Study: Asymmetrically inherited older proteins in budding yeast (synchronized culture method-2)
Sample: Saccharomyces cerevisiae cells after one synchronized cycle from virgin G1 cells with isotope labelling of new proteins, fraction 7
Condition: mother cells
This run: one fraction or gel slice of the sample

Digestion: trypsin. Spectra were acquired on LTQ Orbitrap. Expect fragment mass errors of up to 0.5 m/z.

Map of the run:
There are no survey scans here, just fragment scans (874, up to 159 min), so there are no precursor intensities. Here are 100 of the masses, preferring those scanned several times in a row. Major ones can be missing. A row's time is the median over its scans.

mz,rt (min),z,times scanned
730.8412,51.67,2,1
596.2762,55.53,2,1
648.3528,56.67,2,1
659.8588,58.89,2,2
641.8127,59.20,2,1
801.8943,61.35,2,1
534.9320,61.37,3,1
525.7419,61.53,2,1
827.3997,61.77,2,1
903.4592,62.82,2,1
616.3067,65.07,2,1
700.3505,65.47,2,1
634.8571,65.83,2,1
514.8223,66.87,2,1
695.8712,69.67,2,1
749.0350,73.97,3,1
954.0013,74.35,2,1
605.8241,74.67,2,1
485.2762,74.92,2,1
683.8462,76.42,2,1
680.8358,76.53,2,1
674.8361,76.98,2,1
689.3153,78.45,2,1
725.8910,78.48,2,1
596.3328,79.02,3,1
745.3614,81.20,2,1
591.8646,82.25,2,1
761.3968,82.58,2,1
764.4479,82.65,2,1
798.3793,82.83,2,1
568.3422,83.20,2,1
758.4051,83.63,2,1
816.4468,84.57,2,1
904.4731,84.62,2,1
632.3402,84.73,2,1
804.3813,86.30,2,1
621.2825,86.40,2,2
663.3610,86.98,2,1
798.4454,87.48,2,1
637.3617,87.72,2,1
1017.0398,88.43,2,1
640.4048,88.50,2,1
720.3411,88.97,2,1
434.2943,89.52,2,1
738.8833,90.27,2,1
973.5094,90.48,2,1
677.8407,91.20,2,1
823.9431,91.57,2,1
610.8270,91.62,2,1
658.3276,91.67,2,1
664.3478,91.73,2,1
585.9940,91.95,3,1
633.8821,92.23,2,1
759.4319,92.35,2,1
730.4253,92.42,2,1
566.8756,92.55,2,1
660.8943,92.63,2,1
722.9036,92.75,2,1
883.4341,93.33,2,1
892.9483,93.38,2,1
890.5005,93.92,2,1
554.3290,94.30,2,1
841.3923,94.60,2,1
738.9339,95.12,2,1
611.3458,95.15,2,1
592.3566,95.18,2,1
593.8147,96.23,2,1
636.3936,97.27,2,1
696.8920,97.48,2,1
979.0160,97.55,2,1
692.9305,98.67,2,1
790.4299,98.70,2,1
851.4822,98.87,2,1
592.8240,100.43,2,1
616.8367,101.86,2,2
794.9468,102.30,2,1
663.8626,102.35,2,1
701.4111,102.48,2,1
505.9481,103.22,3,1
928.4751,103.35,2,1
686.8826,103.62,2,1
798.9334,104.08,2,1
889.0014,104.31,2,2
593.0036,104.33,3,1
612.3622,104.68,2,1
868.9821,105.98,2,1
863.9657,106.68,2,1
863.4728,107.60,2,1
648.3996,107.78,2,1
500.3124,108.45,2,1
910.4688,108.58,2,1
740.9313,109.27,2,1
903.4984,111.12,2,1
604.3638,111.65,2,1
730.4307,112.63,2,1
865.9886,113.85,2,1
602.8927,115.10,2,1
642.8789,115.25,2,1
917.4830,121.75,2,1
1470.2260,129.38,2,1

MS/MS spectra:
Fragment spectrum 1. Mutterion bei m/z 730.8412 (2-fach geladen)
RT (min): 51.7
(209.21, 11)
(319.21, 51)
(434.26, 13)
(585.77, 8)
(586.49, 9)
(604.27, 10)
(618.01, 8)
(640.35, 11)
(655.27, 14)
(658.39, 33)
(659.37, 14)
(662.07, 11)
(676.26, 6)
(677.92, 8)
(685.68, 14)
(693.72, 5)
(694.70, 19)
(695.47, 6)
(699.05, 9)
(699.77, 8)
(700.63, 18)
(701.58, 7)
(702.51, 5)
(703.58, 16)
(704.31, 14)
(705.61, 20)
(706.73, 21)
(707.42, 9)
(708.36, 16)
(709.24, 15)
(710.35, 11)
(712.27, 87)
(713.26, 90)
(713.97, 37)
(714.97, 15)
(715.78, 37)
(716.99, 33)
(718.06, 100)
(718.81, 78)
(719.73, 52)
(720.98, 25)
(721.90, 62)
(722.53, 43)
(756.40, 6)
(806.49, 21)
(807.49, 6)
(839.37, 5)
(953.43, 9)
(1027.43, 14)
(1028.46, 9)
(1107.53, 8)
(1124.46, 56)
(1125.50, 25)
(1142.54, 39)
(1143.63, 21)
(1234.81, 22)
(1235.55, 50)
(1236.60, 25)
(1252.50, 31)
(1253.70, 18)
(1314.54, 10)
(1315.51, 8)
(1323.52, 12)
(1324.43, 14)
Suggested sequence: HAQGNFTTGIDGDK
ID confidence: 99%
Not ruled out: -
Peak identities: 209.21 = b2, 319.21 = y3, 434.26 = y4, 604.27 = y6, 618.01 = y12-H2O^2+, 655.27 = b6, 705.61 = y7, 721.90 = precursor-H2O^2+, 756.40 = b7, 806.49 = y8, 807.49 = y8 isotope, 839.37 = b8-H2O, 953.43 = y9, 1027.43 = b10, 1028.46 = b10 isotope, 1107.53 = y11-NH3, 1124.46 = y11, 1142.54 = b11, 1143.63 = b11 isotope, 1252.50 = y12, 1253.70 = y12 isotope, 1314.54 = b13, 1315.51 = b13 isotope, 1323.52 = y13

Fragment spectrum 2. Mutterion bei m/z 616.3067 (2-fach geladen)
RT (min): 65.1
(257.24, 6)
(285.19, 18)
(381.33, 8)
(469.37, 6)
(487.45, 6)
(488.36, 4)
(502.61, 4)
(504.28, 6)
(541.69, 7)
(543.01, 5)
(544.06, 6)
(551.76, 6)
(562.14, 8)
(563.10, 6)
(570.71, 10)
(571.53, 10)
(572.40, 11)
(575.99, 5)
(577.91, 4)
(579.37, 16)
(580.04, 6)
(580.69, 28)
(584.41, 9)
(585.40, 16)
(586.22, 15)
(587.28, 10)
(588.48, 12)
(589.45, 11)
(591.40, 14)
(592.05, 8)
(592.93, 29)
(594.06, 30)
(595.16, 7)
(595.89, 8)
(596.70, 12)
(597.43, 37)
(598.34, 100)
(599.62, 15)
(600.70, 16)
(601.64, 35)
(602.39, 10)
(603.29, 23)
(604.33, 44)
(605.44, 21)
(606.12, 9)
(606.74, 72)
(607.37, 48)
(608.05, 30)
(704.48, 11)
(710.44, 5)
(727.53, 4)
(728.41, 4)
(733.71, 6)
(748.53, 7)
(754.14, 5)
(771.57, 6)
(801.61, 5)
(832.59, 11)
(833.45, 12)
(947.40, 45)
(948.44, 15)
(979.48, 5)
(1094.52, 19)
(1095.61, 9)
Suggested sequence: HFNELSLTDR
ID confidence: 99%
Not ruled out: -
Peak identities: 257.24 = a2, 285.19 = b2, 381.33 = b3-H2O, 504.28 = y4, 591.40 = y5, 607.37 = precursor-H2O^2+, 704.48 = y6, 710.44 = b6-H2O, 833.45 = y7, 947.40 = y8, 948.44 = y8 isotope, 1094.52 = y9, 1095.61 = y9 isotope

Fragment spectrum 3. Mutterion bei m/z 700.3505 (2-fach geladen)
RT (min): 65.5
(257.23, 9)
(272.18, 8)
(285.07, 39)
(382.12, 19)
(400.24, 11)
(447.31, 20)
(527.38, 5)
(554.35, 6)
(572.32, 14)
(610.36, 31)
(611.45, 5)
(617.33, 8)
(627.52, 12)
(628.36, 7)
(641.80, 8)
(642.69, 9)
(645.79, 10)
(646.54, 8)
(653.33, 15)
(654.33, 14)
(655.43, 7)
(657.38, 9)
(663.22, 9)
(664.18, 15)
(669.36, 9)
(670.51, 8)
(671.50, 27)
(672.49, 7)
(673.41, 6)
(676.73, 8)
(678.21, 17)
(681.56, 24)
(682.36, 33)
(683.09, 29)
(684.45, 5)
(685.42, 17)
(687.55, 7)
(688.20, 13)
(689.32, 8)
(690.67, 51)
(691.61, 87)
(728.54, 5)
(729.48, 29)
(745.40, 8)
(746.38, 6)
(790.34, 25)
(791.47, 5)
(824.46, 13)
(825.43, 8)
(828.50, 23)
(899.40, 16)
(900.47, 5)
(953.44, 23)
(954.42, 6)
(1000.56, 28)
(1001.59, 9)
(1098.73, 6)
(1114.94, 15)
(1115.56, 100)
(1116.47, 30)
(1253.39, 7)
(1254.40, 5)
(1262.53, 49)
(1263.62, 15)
Suggested sequence: HFDTAVLYGNEK(+6)
ID confidence: 99%
Not ruled out: -
Peak identities: 257.23 = a2, 285.07 = b2, 382.12 = b3-H2O, 400.24 = b3, 554.35 = b5-H2O, 572.32 = b5, 653.33 = b6-H2O, 671.50 = b6, 672.49 = b6 isotope, 691.61 = precursor-H2O^2+, 729.48 = y6, 828.50 = y7, 899.40 = y8, 900.47 = y8 isotope, 1000.56 = y9, 1001.59 = y9 isotope, 1098.73 = y10-NH3, 1115.56 = y10, 1116.47 = y10 isotope, 1262.53 = y11, 1263.62 = y11 isotope

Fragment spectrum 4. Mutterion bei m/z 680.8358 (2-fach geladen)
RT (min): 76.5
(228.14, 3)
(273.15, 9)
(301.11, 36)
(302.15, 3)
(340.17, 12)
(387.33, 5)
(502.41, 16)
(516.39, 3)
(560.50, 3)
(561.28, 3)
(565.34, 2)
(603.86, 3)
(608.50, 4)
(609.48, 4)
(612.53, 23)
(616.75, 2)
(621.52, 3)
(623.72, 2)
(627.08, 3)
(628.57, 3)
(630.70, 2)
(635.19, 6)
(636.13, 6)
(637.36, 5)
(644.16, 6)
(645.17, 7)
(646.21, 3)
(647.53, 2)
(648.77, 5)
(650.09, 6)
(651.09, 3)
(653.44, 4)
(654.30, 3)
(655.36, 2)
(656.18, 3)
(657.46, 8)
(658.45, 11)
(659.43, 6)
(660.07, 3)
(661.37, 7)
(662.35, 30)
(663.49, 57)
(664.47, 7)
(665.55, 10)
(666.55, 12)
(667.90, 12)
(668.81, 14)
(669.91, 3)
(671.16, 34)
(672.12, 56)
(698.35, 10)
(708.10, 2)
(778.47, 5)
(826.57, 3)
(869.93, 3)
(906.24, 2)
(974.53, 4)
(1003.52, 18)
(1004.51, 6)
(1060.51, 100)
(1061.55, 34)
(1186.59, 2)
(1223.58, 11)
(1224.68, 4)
Suggested sequence: HYGPQDFEVLR
ID confidence: 99%
Not ruled out: -
Peak identities: 273.15 = a2, 301.11 = b2, 340.17 = b3-H2O, 387.33 = y3, 502.41 = y8^2+, 516.39 = y4, 565.34 = b5-H2O, 612.53 = y10^2+, 663.49 = y5, 664.47 = y5 isotope, 672.12 = precursor-H2O^2+, 698.35 = b6, 778.47 = y6, 974.53 = b8, 1003.52 = y8, 1004.51 = y8 isotope, 1060.51 = y9, 1061.55 = y9 isotope, 1186.59 = b10, 1223.58 = y10, 1224.68 = y10 isotope

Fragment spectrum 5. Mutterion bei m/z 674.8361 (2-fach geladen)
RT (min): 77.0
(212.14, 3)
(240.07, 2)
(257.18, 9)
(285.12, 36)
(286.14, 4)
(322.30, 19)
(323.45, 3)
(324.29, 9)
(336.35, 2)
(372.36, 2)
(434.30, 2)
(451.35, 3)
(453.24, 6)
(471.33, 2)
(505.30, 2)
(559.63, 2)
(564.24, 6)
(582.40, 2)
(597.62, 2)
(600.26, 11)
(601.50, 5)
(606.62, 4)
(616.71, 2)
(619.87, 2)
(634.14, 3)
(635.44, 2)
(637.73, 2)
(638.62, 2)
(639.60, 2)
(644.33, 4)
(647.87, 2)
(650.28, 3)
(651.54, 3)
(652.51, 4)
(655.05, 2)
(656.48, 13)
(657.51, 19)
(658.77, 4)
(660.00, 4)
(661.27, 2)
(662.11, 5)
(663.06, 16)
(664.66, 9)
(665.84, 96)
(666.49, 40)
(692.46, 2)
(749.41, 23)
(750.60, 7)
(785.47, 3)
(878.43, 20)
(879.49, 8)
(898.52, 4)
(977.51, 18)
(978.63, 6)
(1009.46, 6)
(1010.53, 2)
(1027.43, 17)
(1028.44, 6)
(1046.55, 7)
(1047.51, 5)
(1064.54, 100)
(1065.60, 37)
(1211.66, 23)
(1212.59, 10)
Suggested sequence: HFSVEGQLEFR
ID confidence: 99%
Not ruled out: -
Peak identities: 257.18 = a2, 285.12 = b2, 322.30 = y2, 451.35 = y3, 453.24 = b4-H2O, 471.33 = b4, 564.24 = y4, 582.40 = b5-H2O, 600.26 = b5, 665.84 = precursor-H2O^2+, 692.46 = y5, 749.41 = y6, 750.60 = y6 isotope, 785.47 = b7, 878.43 = y7, 879.49 = y7 isotope, 898.52 = b8, 977.51 = y8, 978.63 = y8 isotope, 1009.46 = b9-H2O, 1027.43 = b9, 1028.44 = b9 isotope, 1046.55 = y9-H2O, 1064.54 = y9, 1065.60 = y9 isotope, 1211.66 = y10, 1212.59 = y10 isotope

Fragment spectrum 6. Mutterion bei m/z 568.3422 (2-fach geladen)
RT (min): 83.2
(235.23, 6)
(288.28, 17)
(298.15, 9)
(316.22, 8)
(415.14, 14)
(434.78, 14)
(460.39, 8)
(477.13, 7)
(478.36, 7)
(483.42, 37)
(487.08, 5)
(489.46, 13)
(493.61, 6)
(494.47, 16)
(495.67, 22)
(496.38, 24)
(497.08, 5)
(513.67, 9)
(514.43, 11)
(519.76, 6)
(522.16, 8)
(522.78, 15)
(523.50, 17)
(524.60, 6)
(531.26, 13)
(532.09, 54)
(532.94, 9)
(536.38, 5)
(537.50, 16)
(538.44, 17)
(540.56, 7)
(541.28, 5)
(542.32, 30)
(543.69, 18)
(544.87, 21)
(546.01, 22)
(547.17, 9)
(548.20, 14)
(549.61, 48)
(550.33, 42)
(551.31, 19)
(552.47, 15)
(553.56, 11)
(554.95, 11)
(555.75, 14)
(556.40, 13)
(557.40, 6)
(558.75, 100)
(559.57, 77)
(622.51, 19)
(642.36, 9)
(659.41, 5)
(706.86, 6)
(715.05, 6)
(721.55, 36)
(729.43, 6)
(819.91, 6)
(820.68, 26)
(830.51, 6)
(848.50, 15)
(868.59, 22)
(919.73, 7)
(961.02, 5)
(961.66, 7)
Suggested sequence: DTVVVQSLIR(+6)
ID confidence: 99%
Not ruled out: -
Peak identities: 288.28 = a3, 298.15 = b3-H2O, 316.22 = b3, 415.14 = b4, 460.39 = y8^2+, 494.47 = y4, 496.38 = b5-H2O, 514.43 = b5, 622.51 = y5, 642.36 = b6, 721.55 = y6, 729.43 = b7, 820.68 = y7, 919.73 = y8

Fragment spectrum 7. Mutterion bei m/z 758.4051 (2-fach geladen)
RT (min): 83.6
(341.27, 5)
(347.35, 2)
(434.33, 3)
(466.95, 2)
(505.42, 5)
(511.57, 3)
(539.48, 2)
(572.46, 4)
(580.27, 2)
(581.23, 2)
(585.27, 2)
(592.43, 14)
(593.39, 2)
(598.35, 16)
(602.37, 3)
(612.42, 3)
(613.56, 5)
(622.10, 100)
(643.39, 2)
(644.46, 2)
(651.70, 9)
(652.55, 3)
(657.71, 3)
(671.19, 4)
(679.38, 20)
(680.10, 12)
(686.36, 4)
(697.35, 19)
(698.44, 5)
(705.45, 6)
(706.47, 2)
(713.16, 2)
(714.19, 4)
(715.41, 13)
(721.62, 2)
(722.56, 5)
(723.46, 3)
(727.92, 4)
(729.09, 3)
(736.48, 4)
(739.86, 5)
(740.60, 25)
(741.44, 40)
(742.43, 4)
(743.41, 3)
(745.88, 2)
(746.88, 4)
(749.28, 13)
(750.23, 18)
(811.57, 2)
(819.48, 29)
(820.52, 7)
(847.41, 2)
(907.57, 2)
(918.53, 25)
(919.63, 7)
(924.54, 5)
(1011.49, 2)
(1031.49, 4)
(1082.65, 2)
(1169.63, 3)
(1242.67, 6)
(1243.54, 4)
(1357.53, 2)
Suggested sequence: SADPNLVNLSASSLK
ID confidence: 99%
Not ruled out: -
Peak identities: 347.35 = y3, 434.33 = y4, 505.42 = y5, 580.27 = b6-H2O, 592.43 = y6, 593.39 = y6 isotope, 598.35 = b6, 622.10 = y12^2+, 679.38 = b7-H2O or y13^2+, 697.35 = b7, 698.44 = b7 isotope, 705.45 = y7, 706.47 = y7 isotope, 749.28 = precursor-H2O^2+, 811.57 = b8, 819.48 = y8, 820.52 = y8 isotope, 907.57 = b9-NH3, 918.53 = y9, 919.63 = y9 isotope, 924.54 = b9, 1011.49 = b10, 1082.65 = b11, 1169.63 = b12, 1242.67 = y12, 1243.54 = y12 isotope

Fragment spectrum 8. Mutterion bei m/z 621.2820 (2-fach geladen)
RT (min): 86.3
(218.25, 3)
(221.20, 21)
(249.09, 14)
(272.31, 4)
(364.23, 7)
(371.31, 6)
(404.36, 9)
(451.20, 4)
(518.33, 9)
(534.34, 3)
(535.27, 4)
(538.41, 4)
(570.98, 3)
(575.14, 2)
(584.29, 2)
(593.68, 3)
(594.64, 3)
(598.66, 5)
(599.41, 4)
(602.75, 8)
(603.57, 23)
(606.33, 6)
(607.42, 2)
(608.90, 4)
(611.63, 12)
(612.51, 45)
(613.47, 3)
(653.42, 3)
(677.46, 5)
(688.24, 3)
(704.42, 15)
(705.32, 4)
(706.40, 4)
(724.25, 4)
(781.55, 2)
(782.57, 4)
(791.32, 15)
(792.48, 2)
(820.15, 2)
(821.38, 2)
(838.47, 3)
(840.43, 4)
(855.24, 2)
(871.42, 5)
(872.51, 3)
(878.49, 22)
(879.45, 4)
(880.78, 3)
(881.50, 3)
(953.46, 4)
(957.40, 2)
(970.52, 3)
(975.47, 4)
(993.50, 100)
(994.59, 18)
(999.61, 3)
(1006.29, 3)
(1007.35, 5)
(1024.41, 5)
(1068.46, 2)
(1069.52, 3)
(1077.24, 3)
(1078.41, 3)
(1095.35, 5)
Suggested sequence: TFDSSWNWAK
ID confidence: 99%
Not ruled out: -
Peak identities: 218.25 = y2, 221.20 = a2, 249.09 = b2, 364.23 = b3, 404.36 = y3, 451.20 = b4, 518.33 = y4, 538.41 = b5, 612.51 = precursor-H2O^2+, 704.42 = y5, 705.32 = y5 isotope, 706.40 = b6-H2O, 724.25 = b6, 791.32 = y6, 792.48 = y6 isotope, 838.47 = b7, 878.49 = y7, 879.45 = y7 isotope, 975.47 = y8-H2O, 993.50 = y8, 994.59 = y8 isotope, 1007.35 = b8-NH3, 1024.41 = b8, 1078.41 = b9-NH3

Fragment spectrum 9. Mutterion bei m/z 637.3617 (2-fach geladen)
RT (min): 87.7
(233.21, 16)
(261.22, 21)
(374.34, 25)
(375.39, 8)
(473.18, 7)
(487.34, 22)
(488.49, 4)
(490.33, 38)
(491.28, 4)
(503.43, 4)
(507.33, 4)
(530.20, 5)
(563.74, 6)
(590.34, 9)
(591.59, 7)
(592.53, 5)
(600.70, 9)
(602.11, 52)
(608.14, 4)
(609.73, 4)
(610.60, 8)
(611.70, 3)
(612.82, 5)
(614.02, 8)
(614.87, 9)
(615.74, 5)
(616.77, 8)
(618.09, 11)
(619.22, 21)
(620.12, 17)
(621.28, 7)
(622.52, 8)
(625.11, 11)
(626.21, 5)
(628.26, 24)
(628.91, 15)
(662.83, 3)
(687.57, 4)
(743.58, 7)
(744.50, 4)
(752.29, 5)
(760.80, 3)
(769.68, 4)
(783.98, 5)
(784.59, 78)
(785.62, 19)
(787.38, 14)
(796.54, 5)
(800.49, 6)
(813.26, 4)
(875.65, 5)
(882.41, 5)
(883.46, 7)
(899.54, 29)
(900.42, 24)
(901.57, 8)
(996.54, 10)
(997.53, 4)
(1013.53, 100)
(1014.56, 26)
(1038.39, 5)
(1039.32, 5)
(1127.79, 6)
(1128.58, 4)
Suggested sequence: FLNDPSIILNK
ID confidence: 99%
Not ruled out: -
Peak identities: 233.21 = a2, 261.22 = y2 or b2, 374.34 = y3, 473.18 = b4-NH3, 487.34 = y4, 488.49 = y4 isotope, 490.33 = b4, 491.28 = b4 isotope, 628.26 = precursor-H2O^2+, 687.57 = y6, 784.59 = y7, 785.62 = y7 isotope, 787.38 = b7, 883.46 = b8-NH3, 899.54 = y8, 996.54 = b9-NH3 or y9-NH3, 1013.53 = y9, 1014.56 = y9 isotope, 1127.79 = b10

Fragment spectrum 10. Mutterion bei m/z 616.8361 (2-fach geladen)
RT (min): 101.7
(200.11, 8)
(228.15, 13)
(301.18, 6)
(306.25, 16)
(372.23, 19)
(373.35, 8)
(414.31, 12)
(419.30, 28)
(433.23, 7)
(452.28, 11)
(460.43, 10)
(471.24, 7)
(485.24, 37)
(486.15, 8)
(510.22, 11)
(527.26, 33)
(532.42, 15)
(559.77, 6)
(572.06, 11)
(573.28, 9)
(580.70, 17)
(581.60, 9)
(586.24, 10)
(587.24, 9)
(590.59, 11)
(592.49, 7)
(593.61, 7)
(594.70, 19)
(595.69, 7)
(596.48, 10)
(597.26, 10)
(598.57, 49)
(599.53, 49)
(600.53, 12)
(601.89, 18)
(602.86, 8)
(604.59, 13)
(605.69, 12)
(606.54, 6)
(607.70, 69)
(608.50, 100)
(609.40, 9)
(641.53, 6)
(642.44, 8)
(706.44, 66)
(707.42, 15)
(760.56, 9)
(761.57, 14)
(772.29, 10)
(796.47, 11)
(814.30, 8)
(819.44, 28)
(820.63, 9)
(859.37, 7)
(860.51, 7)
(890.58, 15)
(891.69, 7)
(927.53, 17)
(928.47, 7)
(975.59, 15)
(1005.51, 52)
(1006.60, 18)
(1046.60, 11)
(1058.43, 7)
Suggested sequence: NLDALSSIIMR
ID confidence: 99%
Not ruled out: -
Peak identities: 200.11 = a2, 228.15 = b2, 301.18 = y5-H2O^2+, 306.25 = y2, 414.31 = b4, 419.30 = y3, 510.22 = b5-NH3, 527.26 = b5, 532.42 = y4, 559.77 = y10^2+, 607.70 = precursor-H2O^2+, 706.44 = y6, 707.42 = y6 isotope, 796.47 = b8-H2O, 819.44 = y7, 820.63 = y7 isotope, 890.58 = y8, 891.69 = y8 isotope, 927.53 = b9, 928.47 = b9 isotope, 1005.51 = y9, 1006.60 = y9 isotope

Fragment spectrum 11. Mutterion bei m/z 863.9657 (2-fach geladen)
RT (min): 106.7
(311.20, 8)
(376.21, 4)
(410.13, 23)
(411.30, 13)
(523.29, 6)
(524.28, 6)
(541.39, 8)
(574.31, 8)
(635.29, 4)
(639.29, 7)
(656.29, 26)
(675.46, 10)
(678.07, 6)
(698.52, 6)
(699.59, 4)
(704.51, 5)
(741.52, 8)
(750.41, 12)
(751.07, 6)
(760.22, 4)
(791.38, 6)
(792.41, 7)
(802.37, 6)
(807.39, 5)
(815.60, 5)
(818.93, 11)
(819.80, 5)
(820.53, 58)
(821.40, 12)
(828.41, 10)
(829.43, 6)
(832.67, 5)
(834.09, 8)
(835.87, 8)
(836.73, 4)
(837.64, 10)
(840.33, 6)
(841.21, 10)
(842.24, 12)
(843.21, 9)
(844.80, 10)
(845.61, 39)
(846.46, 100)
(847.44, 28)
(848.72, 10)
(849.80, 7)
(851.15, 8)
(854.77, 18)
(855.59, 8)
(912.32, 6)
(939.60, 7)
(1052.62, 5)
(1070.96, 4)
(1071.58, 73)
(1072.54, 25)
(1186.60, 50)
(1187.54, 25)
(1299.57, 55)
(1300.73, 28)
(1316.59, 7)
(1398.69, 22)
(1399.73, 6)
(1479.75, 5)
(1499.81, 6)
Suggested sequence: NLTVLDPSVLTYYTK
ID confidence: 99%
Not ruled out: -
Peak identities: 311.20 = b3-H2O, 410.13 = b4-H2O, 523.29 = b5-H2O, 541.39 = b5, 574.31 = y4, 639.29 = b6-NH3, 656.29 = b6, 675.46 = y5, 750.41 = y13^2+, 840.33 = b8, 854.77 = precursor-H2O^2+, 939.60 = b9, 1052.62 = b10, 1071.58 = y9, 1072.54 = y9 isotope, 1186.60 = y10, 1187.54 = y10 isotope, 1299.57 = y11, 1300.73 = y11 isotope, 1316.59 = b12, 1398.69 = y12, 1399.73 = y12 isotope, 1479.75 = b13, 1499.81 = y13

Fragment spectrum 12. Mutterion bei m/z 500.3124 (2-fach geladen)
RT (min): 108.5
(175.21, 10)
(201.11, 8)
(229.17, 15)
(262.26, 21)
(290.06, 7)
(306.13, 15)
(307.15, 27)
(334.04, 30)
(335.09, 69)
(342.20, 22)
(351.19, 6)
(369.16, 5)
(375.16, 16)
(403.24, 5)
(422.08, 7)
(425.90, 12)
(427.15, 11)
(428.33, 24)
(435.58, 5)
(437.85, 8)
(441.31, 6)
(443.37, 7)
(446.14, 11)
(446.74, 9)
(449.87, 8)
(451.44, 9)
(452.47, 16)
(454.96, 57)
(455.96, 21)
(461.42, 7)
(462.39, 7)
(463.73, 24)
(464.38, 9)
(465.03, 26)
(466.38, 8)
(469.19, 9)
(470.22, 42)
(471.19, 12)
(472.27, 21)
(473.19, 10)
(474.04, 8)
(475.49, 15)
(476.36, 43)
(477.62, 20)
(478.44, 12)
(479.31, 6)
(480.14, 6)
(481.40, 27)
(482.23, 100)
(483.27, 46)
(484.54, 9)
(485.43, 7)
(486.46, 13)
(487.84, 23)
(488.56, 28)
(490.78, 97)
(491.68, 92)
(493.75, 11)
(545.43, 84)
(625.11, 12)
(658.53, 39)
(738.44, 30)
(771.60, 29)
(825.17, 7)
Suggested sequence: DLLIGLLSR
ID confidence: 99%
Not ruled out: -
Peak identities: 175.21 = y1, 201.11 = a2, 229.17 = b2, 262.26 = y2, 342.20 = b3, 375.16 = y3, 488.56 = y4, 545.43 = y5, 658.53 = y6, 738.44 = b7, 771.60 = y7

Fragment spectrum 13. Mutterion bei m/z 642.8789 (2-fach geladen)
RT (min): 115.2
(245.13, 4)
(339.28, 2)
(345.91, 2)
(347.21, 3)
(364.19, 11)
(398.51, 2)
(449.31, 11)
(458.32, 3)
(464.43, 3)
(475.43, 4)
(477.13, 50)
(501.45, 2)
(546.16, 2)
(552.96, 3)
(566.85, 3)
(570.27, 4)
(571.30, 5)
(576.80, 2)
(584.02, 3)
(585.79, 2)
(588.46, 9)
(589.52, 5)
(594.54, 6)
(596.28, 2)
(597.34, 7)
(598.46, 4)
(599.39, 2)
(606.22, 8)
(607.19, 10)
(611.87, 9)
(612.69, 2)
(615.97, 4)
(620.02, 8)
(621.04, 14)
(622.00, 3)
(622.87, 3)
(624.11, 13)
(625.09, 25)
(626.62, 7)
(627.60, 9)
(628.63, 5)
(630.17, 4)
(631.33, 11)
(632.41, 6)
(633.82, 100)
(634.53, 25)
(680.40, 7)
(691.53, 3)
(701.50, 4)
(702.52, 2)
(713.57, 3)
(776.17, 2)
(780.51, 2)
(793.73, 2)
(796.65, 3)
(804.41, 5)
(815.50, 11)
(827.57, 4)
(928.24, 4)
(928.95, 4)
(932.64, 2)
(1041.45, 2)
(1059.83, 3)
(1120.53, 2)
Suggested sequence: QDILNLIQSLK
ID confidence: 99%
Not ruled out: -
Peak identities: 339.28 = b3-H2O, 347.21 = y3, 458.32 = y4-NH3, 475.43 = y4, 571.30 = y5-NH3, 588.46 = y5, 589.52 = y5 isotope, 633.82 = precursor-H2O^2+, 680.40 = b6-NH3, 701.50 = y6, 702.52 = y6 isotope, 815.50 = y7

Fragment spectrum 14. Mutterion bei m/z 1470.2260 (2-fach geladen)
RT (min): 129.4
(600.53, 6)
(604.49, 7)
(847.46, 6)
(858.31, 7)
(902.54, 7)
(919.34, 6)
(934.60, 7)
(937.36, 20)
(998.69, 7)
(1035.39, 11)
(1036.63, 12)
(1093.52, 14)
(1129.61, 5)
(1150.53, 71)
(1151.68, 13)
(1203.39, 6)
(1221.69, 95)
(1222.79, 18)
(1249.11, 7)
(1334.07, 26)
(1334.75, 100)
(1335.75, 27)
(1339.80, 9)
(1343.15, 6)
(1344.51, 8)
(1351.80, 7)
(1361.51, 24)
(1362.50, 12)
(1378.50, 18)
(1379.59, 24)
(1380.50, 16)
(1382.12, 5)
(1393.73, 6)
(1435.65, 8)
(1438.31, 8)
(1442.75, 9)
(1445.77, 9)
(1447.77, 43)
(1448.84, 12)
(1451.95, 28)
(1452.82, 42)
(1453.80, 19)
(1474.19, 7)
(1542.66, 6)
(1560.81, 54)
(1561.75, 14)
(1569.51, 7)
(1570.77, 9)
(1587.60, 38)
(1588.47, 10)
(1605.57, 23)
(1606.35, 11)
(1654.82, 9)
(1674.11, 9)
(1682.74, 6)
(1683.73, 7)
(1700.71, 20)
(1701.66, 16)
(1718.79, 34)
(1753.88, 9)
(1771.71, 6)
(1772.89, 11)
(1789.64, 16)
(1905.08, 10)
Suggested sequence: NM(ox)ITGTSQADC(cam)AILIIAGGVGEFEAGISK
ID confidence: 90%
Not ruled out: -
Peak identities: 604.49 = y6, 902.54 = b9-H2O, 919.34 = y9-H2O, 937.36 = y9, 1035.39 = b10, 1036.63 = y10, 1093.52 = y11, 1150.53 = y12, 1151.68 = y12 isotope, 1221.69 = y13, 1222.79 = y13 isotope, 1334.75 = y14, 1335.75 = y14 isotope, 1339.80 = y27^2+, 1361.51 = b13-H2O, 1379.59 = b13, 1380.50 = b13 isotope, 1447.77 = y15, 1448.84 = y15 isotope, 1542.66 = y16-H2O, 1560.81 = y16, 1561.75 = y16 isotope, 1700.71 = b16-H2O, 1701.66 = b16-H2O isotope, 1718.79 = b16, 1771.71 = b17-H2O, 1772.89 = b17-NH3, 1905.08 = y19

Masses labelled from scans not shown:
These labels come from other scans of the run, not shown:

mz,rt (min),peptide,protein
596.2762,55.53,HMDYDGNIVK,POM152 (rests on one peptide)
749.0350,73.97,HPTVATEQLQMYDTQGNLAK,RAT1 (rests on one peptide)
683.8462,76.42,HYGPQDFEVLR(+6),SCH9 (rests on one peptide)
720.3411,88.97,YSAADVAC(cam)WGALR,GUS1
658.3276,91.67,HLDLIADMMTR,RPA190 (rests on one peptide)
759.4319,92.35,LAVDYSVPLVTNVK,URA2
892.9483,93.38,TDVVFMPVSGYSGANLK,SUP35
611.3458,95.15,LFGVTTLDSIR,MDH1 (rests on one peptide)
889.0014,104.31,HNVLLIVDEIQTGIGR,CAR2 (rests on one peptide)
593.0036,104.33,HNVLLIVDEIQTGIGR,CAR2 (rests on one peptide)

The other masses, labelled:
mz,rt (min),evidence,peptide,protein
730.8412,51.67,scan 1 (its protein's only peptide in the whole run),HAQGNFTTGIDGDK,CCT3 (rests on one peptide)
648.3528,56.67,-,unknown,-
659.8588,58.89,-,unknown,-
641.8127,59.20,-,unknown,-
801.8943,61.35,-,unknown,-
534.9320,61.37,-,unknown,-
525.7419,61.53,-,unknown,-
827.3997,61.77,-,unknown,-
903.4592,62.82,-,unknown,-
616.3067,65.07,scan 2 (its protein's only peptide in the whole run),HFNELSLTDR,MNN1 (rests on one peptide)
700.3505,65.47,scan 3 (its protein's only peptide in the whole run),HFDTAVLYGNEK(+6),YJR096W (rests on one peptide)
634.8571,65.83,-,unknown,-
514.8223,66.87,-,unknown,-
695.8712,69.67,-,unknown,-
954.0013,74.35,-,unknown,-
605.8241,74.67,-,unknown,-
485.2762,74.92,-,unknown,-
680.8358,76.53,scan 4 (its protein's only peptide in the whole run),HYGPQDFEVLR,SCH9 (rests on one peptide)
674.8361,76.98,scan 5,HFSVEGQLEFR,HSC82 (or a close relative)
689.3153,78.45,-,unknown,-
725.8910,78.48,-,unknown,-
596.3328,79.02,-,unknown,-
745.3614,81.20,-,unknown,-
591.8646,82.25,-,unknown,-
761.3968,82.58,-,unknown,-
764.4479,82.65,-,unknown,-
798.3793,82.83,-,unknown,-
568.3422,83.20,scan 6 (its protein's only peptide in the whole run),DTVVVQSLIR(+6),MYO2 (rests on one peptide)
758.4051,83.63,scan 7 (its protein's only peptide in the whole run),SADPNLVNLSASSLK,BCH1 (rests on one peptide)
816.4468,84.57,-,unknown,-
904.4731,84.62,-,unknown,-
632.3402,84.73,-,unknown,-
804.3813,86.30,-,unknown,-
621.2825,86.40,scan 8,TFDSSWNWAK,FAS2
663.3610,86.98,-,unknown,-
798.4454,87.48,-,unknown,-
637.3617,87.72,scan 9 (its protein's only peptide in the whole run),FLNDPSIILNK,TPD3 (rests on one peptide)
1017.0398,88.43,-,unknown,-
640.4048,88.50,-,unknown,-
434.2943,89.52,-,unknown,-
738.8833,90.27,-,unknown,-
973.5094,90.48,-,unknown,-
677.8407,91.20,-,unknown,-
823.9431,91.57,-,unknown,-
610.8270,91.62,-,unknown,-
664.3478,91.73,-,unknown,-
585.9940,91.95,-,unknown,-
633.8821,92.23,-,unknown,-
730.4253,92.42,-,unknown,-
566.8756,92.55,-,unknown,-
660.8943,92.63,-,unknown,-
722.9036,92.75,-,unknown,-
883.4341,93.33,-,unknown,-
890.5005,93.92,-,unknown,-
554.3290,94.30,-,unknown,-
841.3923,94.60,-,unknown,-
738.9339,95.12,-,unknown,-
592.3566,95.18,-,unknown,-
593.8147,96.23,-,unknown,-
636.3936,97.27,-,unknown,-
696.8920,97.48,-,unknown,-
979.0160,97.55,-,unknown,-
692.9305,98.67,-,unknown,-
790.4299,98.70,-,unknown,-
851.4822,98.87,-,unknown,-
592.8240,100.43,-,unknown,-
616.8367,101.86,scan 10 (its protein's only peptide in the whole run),NLDALSSIIMR,MSC7 (rests on one peptide)
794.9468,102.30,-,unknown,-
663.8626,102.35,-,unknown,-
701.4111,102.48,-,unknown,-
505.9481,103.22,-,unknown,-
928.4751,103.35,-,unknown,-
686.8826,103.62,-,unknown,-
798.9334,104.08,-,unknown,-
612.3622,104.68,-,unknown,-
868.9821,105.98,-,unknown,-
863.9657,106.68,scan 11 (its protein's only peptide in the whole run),NLTVLDPSVLTYYTK,PEX25 (rests on one peptide)
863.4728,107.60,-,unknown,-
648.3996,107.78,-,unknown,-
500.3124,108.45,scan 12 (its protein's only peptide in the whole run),DLLIGLLSR,YPK1 (or a close relative) (rests on one peptide)
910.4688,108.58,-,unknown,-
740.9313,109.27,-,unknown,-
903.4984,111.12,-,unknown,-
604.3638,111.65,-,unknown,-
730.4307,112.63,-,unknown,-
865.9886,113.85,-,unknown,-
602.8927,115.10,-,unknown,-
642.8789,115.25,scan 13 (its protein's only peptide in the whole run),QDILNLIQSLK,CKI1 (rests on one peptide)
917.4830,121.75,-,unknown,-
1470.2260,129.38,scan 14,NM(ox)ITGTSQADC(cam)AILIIAGGVGEFEAGISK,TEF1

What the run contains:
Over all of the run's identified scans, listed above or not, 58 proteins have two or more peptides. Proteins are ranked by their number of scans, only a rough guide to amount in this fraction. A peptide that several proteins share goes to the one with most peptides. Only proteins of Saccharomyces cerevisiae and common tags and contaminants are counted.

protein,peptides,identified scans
"Phosphoglycerate kinase (PGK1, P00560)",3,9
"Pyruvate decarboxylase isozyme 1 (PDC1, P06169)",4,7
"Glucose-6-phosphate 1-dehydrogenase (ZWF1, P11412)",4,6
"Multifunctional protein URA2 (URA2, P07259)",5,5
"Pyruvate kinase 1 (CDC19, P00549)",4,5
"ATP-dependent 6-phosphofructokinase subunit alpha (PFK1, P16861)",4,5
"Alcohol dehydrogenase 1 (ADH1, P00330)",4,5
"ATP synthase subunit alpha, mitochondrial (ATP1, P07251)",3,5
"Glyceraldehyde-3-phosphate dehydrogenase 2 (TDH2, P00358) (or a close relative)",2,5
"Elongation factor 2 (EFT1, P32324)",4,4
"Elongation factor 1-alpha (TEF1, P02994)",3,4
"Fatty acid synthase subunit alpha (FAS2, P19097)",3,4
"ATP-dependent molecular chaperone HSC82 (HSC82, P15108) (or a close relative)",3,4
"Tryptophan synthase (TRP5, P00931)",3,4
"Non-selective voltage-gated ion channel 1 (POR1, P04840)",3,4
"ATP synthase subunit 5, mitochondrial (ATP5, P09457)",2,4
"Ribosome-associated molecular chaperone SSB2 (SSB2, P40150) (or a close relative)",3,3
"Chorismate synthase ARO2 (ARO2, P28777)",3,3
"Elongation factor 3A (YEF3, P16521)",3,3
"Small COPII coat GTPase SAR1 (SAR1, P20606)",3,3
"Heat shock protein 104 (HSP104, P31539)",3,3
"Importin subunit beta-4 (KAP123, P40069)",3,3
"Adenosylhomocysteinase (SAH1, P39954)",3,3
"Dihydroxy-acid dehydratase, mitochondrial (ILV3, P39522)",3,3
"Ketol-acid reductoisomerase, mitochondrial (ILV5, P06168)",3,3
"Import motor subunit, mitochondrial (SSC1, P0CS90)",3,3
"Eukaryotic peptide chain release factor GTP-binding subunit (SUP35, P05453)",2,3
"Malate synthase 1 (MLS1, P30952)",2,3
"Large ribosomal subunit protein uL11A (RPL12A, P0CX53)",2,3
"Large ribosomal subunit protein uL14A (RPL23A, P0CX41)",2,3
"Deoxyhypusine hydroxylase (LIA1, P47120)",2,3
"Heat shock protein SSA2 (SSA2, P10592)",2,3
"3-isopropylmalate dehydratase (LEU1, P07264)",2,2
"Endoplasmic reticulum chaperone BiP (KAR2, P16474)",2,2
"Cell wall mannoprotein HSP150 (HSP150, P32478)",2,2
"Midasin (MDN1, Q12019)",2,2
"Asparagine synthetase [glutamine-hydrolyzing] 1 (ASN1, P49089)",2,2
"Glycine dehydrogenase (decarboxylating), mitochondrial (GCV2, P49095)",2,2
"Cytosolic neutral trehalase (NTH1, P32356)",2,2
"ATP-dependent RNA helicase DBP2 (DBP2, P24783)",2,2
"ATP-dependent RNA helicase eIF4A (TIF1, P10081)",2,2
"Bifunctional purine biosynthesis protein ADE16 (ADE16, P54113)",2,2
"NADP-dependent 3-hydroxy acid dehydrogenase (YMR226C, Q05016)",2,2
"Hexokinase-1 (HXK1, P04806)",2,2
"Hexokinase-2 (HXK2, P04807)",2,2
"S-adenosylmethionine synthase 1 (SAM1, P10659) (or a close relative)",2,2
"Adenosine kinase (ADO1, P47143)",2,2
"rRNA 2'-O-methyltransferase fibrillarin (NOP1, P15646)",2,2
"Exportin-1 (CRM1, P30822)",2,2
"Mannose-1-phosphate guanyltransferase (PSA1, P41940)",2,2
"Small ribosomal subunit protein uS13A (RPS18A, P0CX55)",2,2
"Isoleucine--tRNA ligase, cytoplasmic (ILS1, P09436)",2,2
"V-type proton ATPase catalytic subunit A (VMA1, P17255)",2,2
"Glutamate--tRNA ligase, cytoplasmic (GUS1, P46655)",2,2
"Magnesium-activated aldehyde dehydrogenase, cytosolic (ALD6, P54115)",2,2
"ATP synthase subunit beta, mitochondrial (ATP2, P00830)",2,2
"Cytochrome b-c1 complex subunit 1, mitochondrial (COR1, P07256)",2,2
"Protein SCP160 (SCP160, P06105)",2,2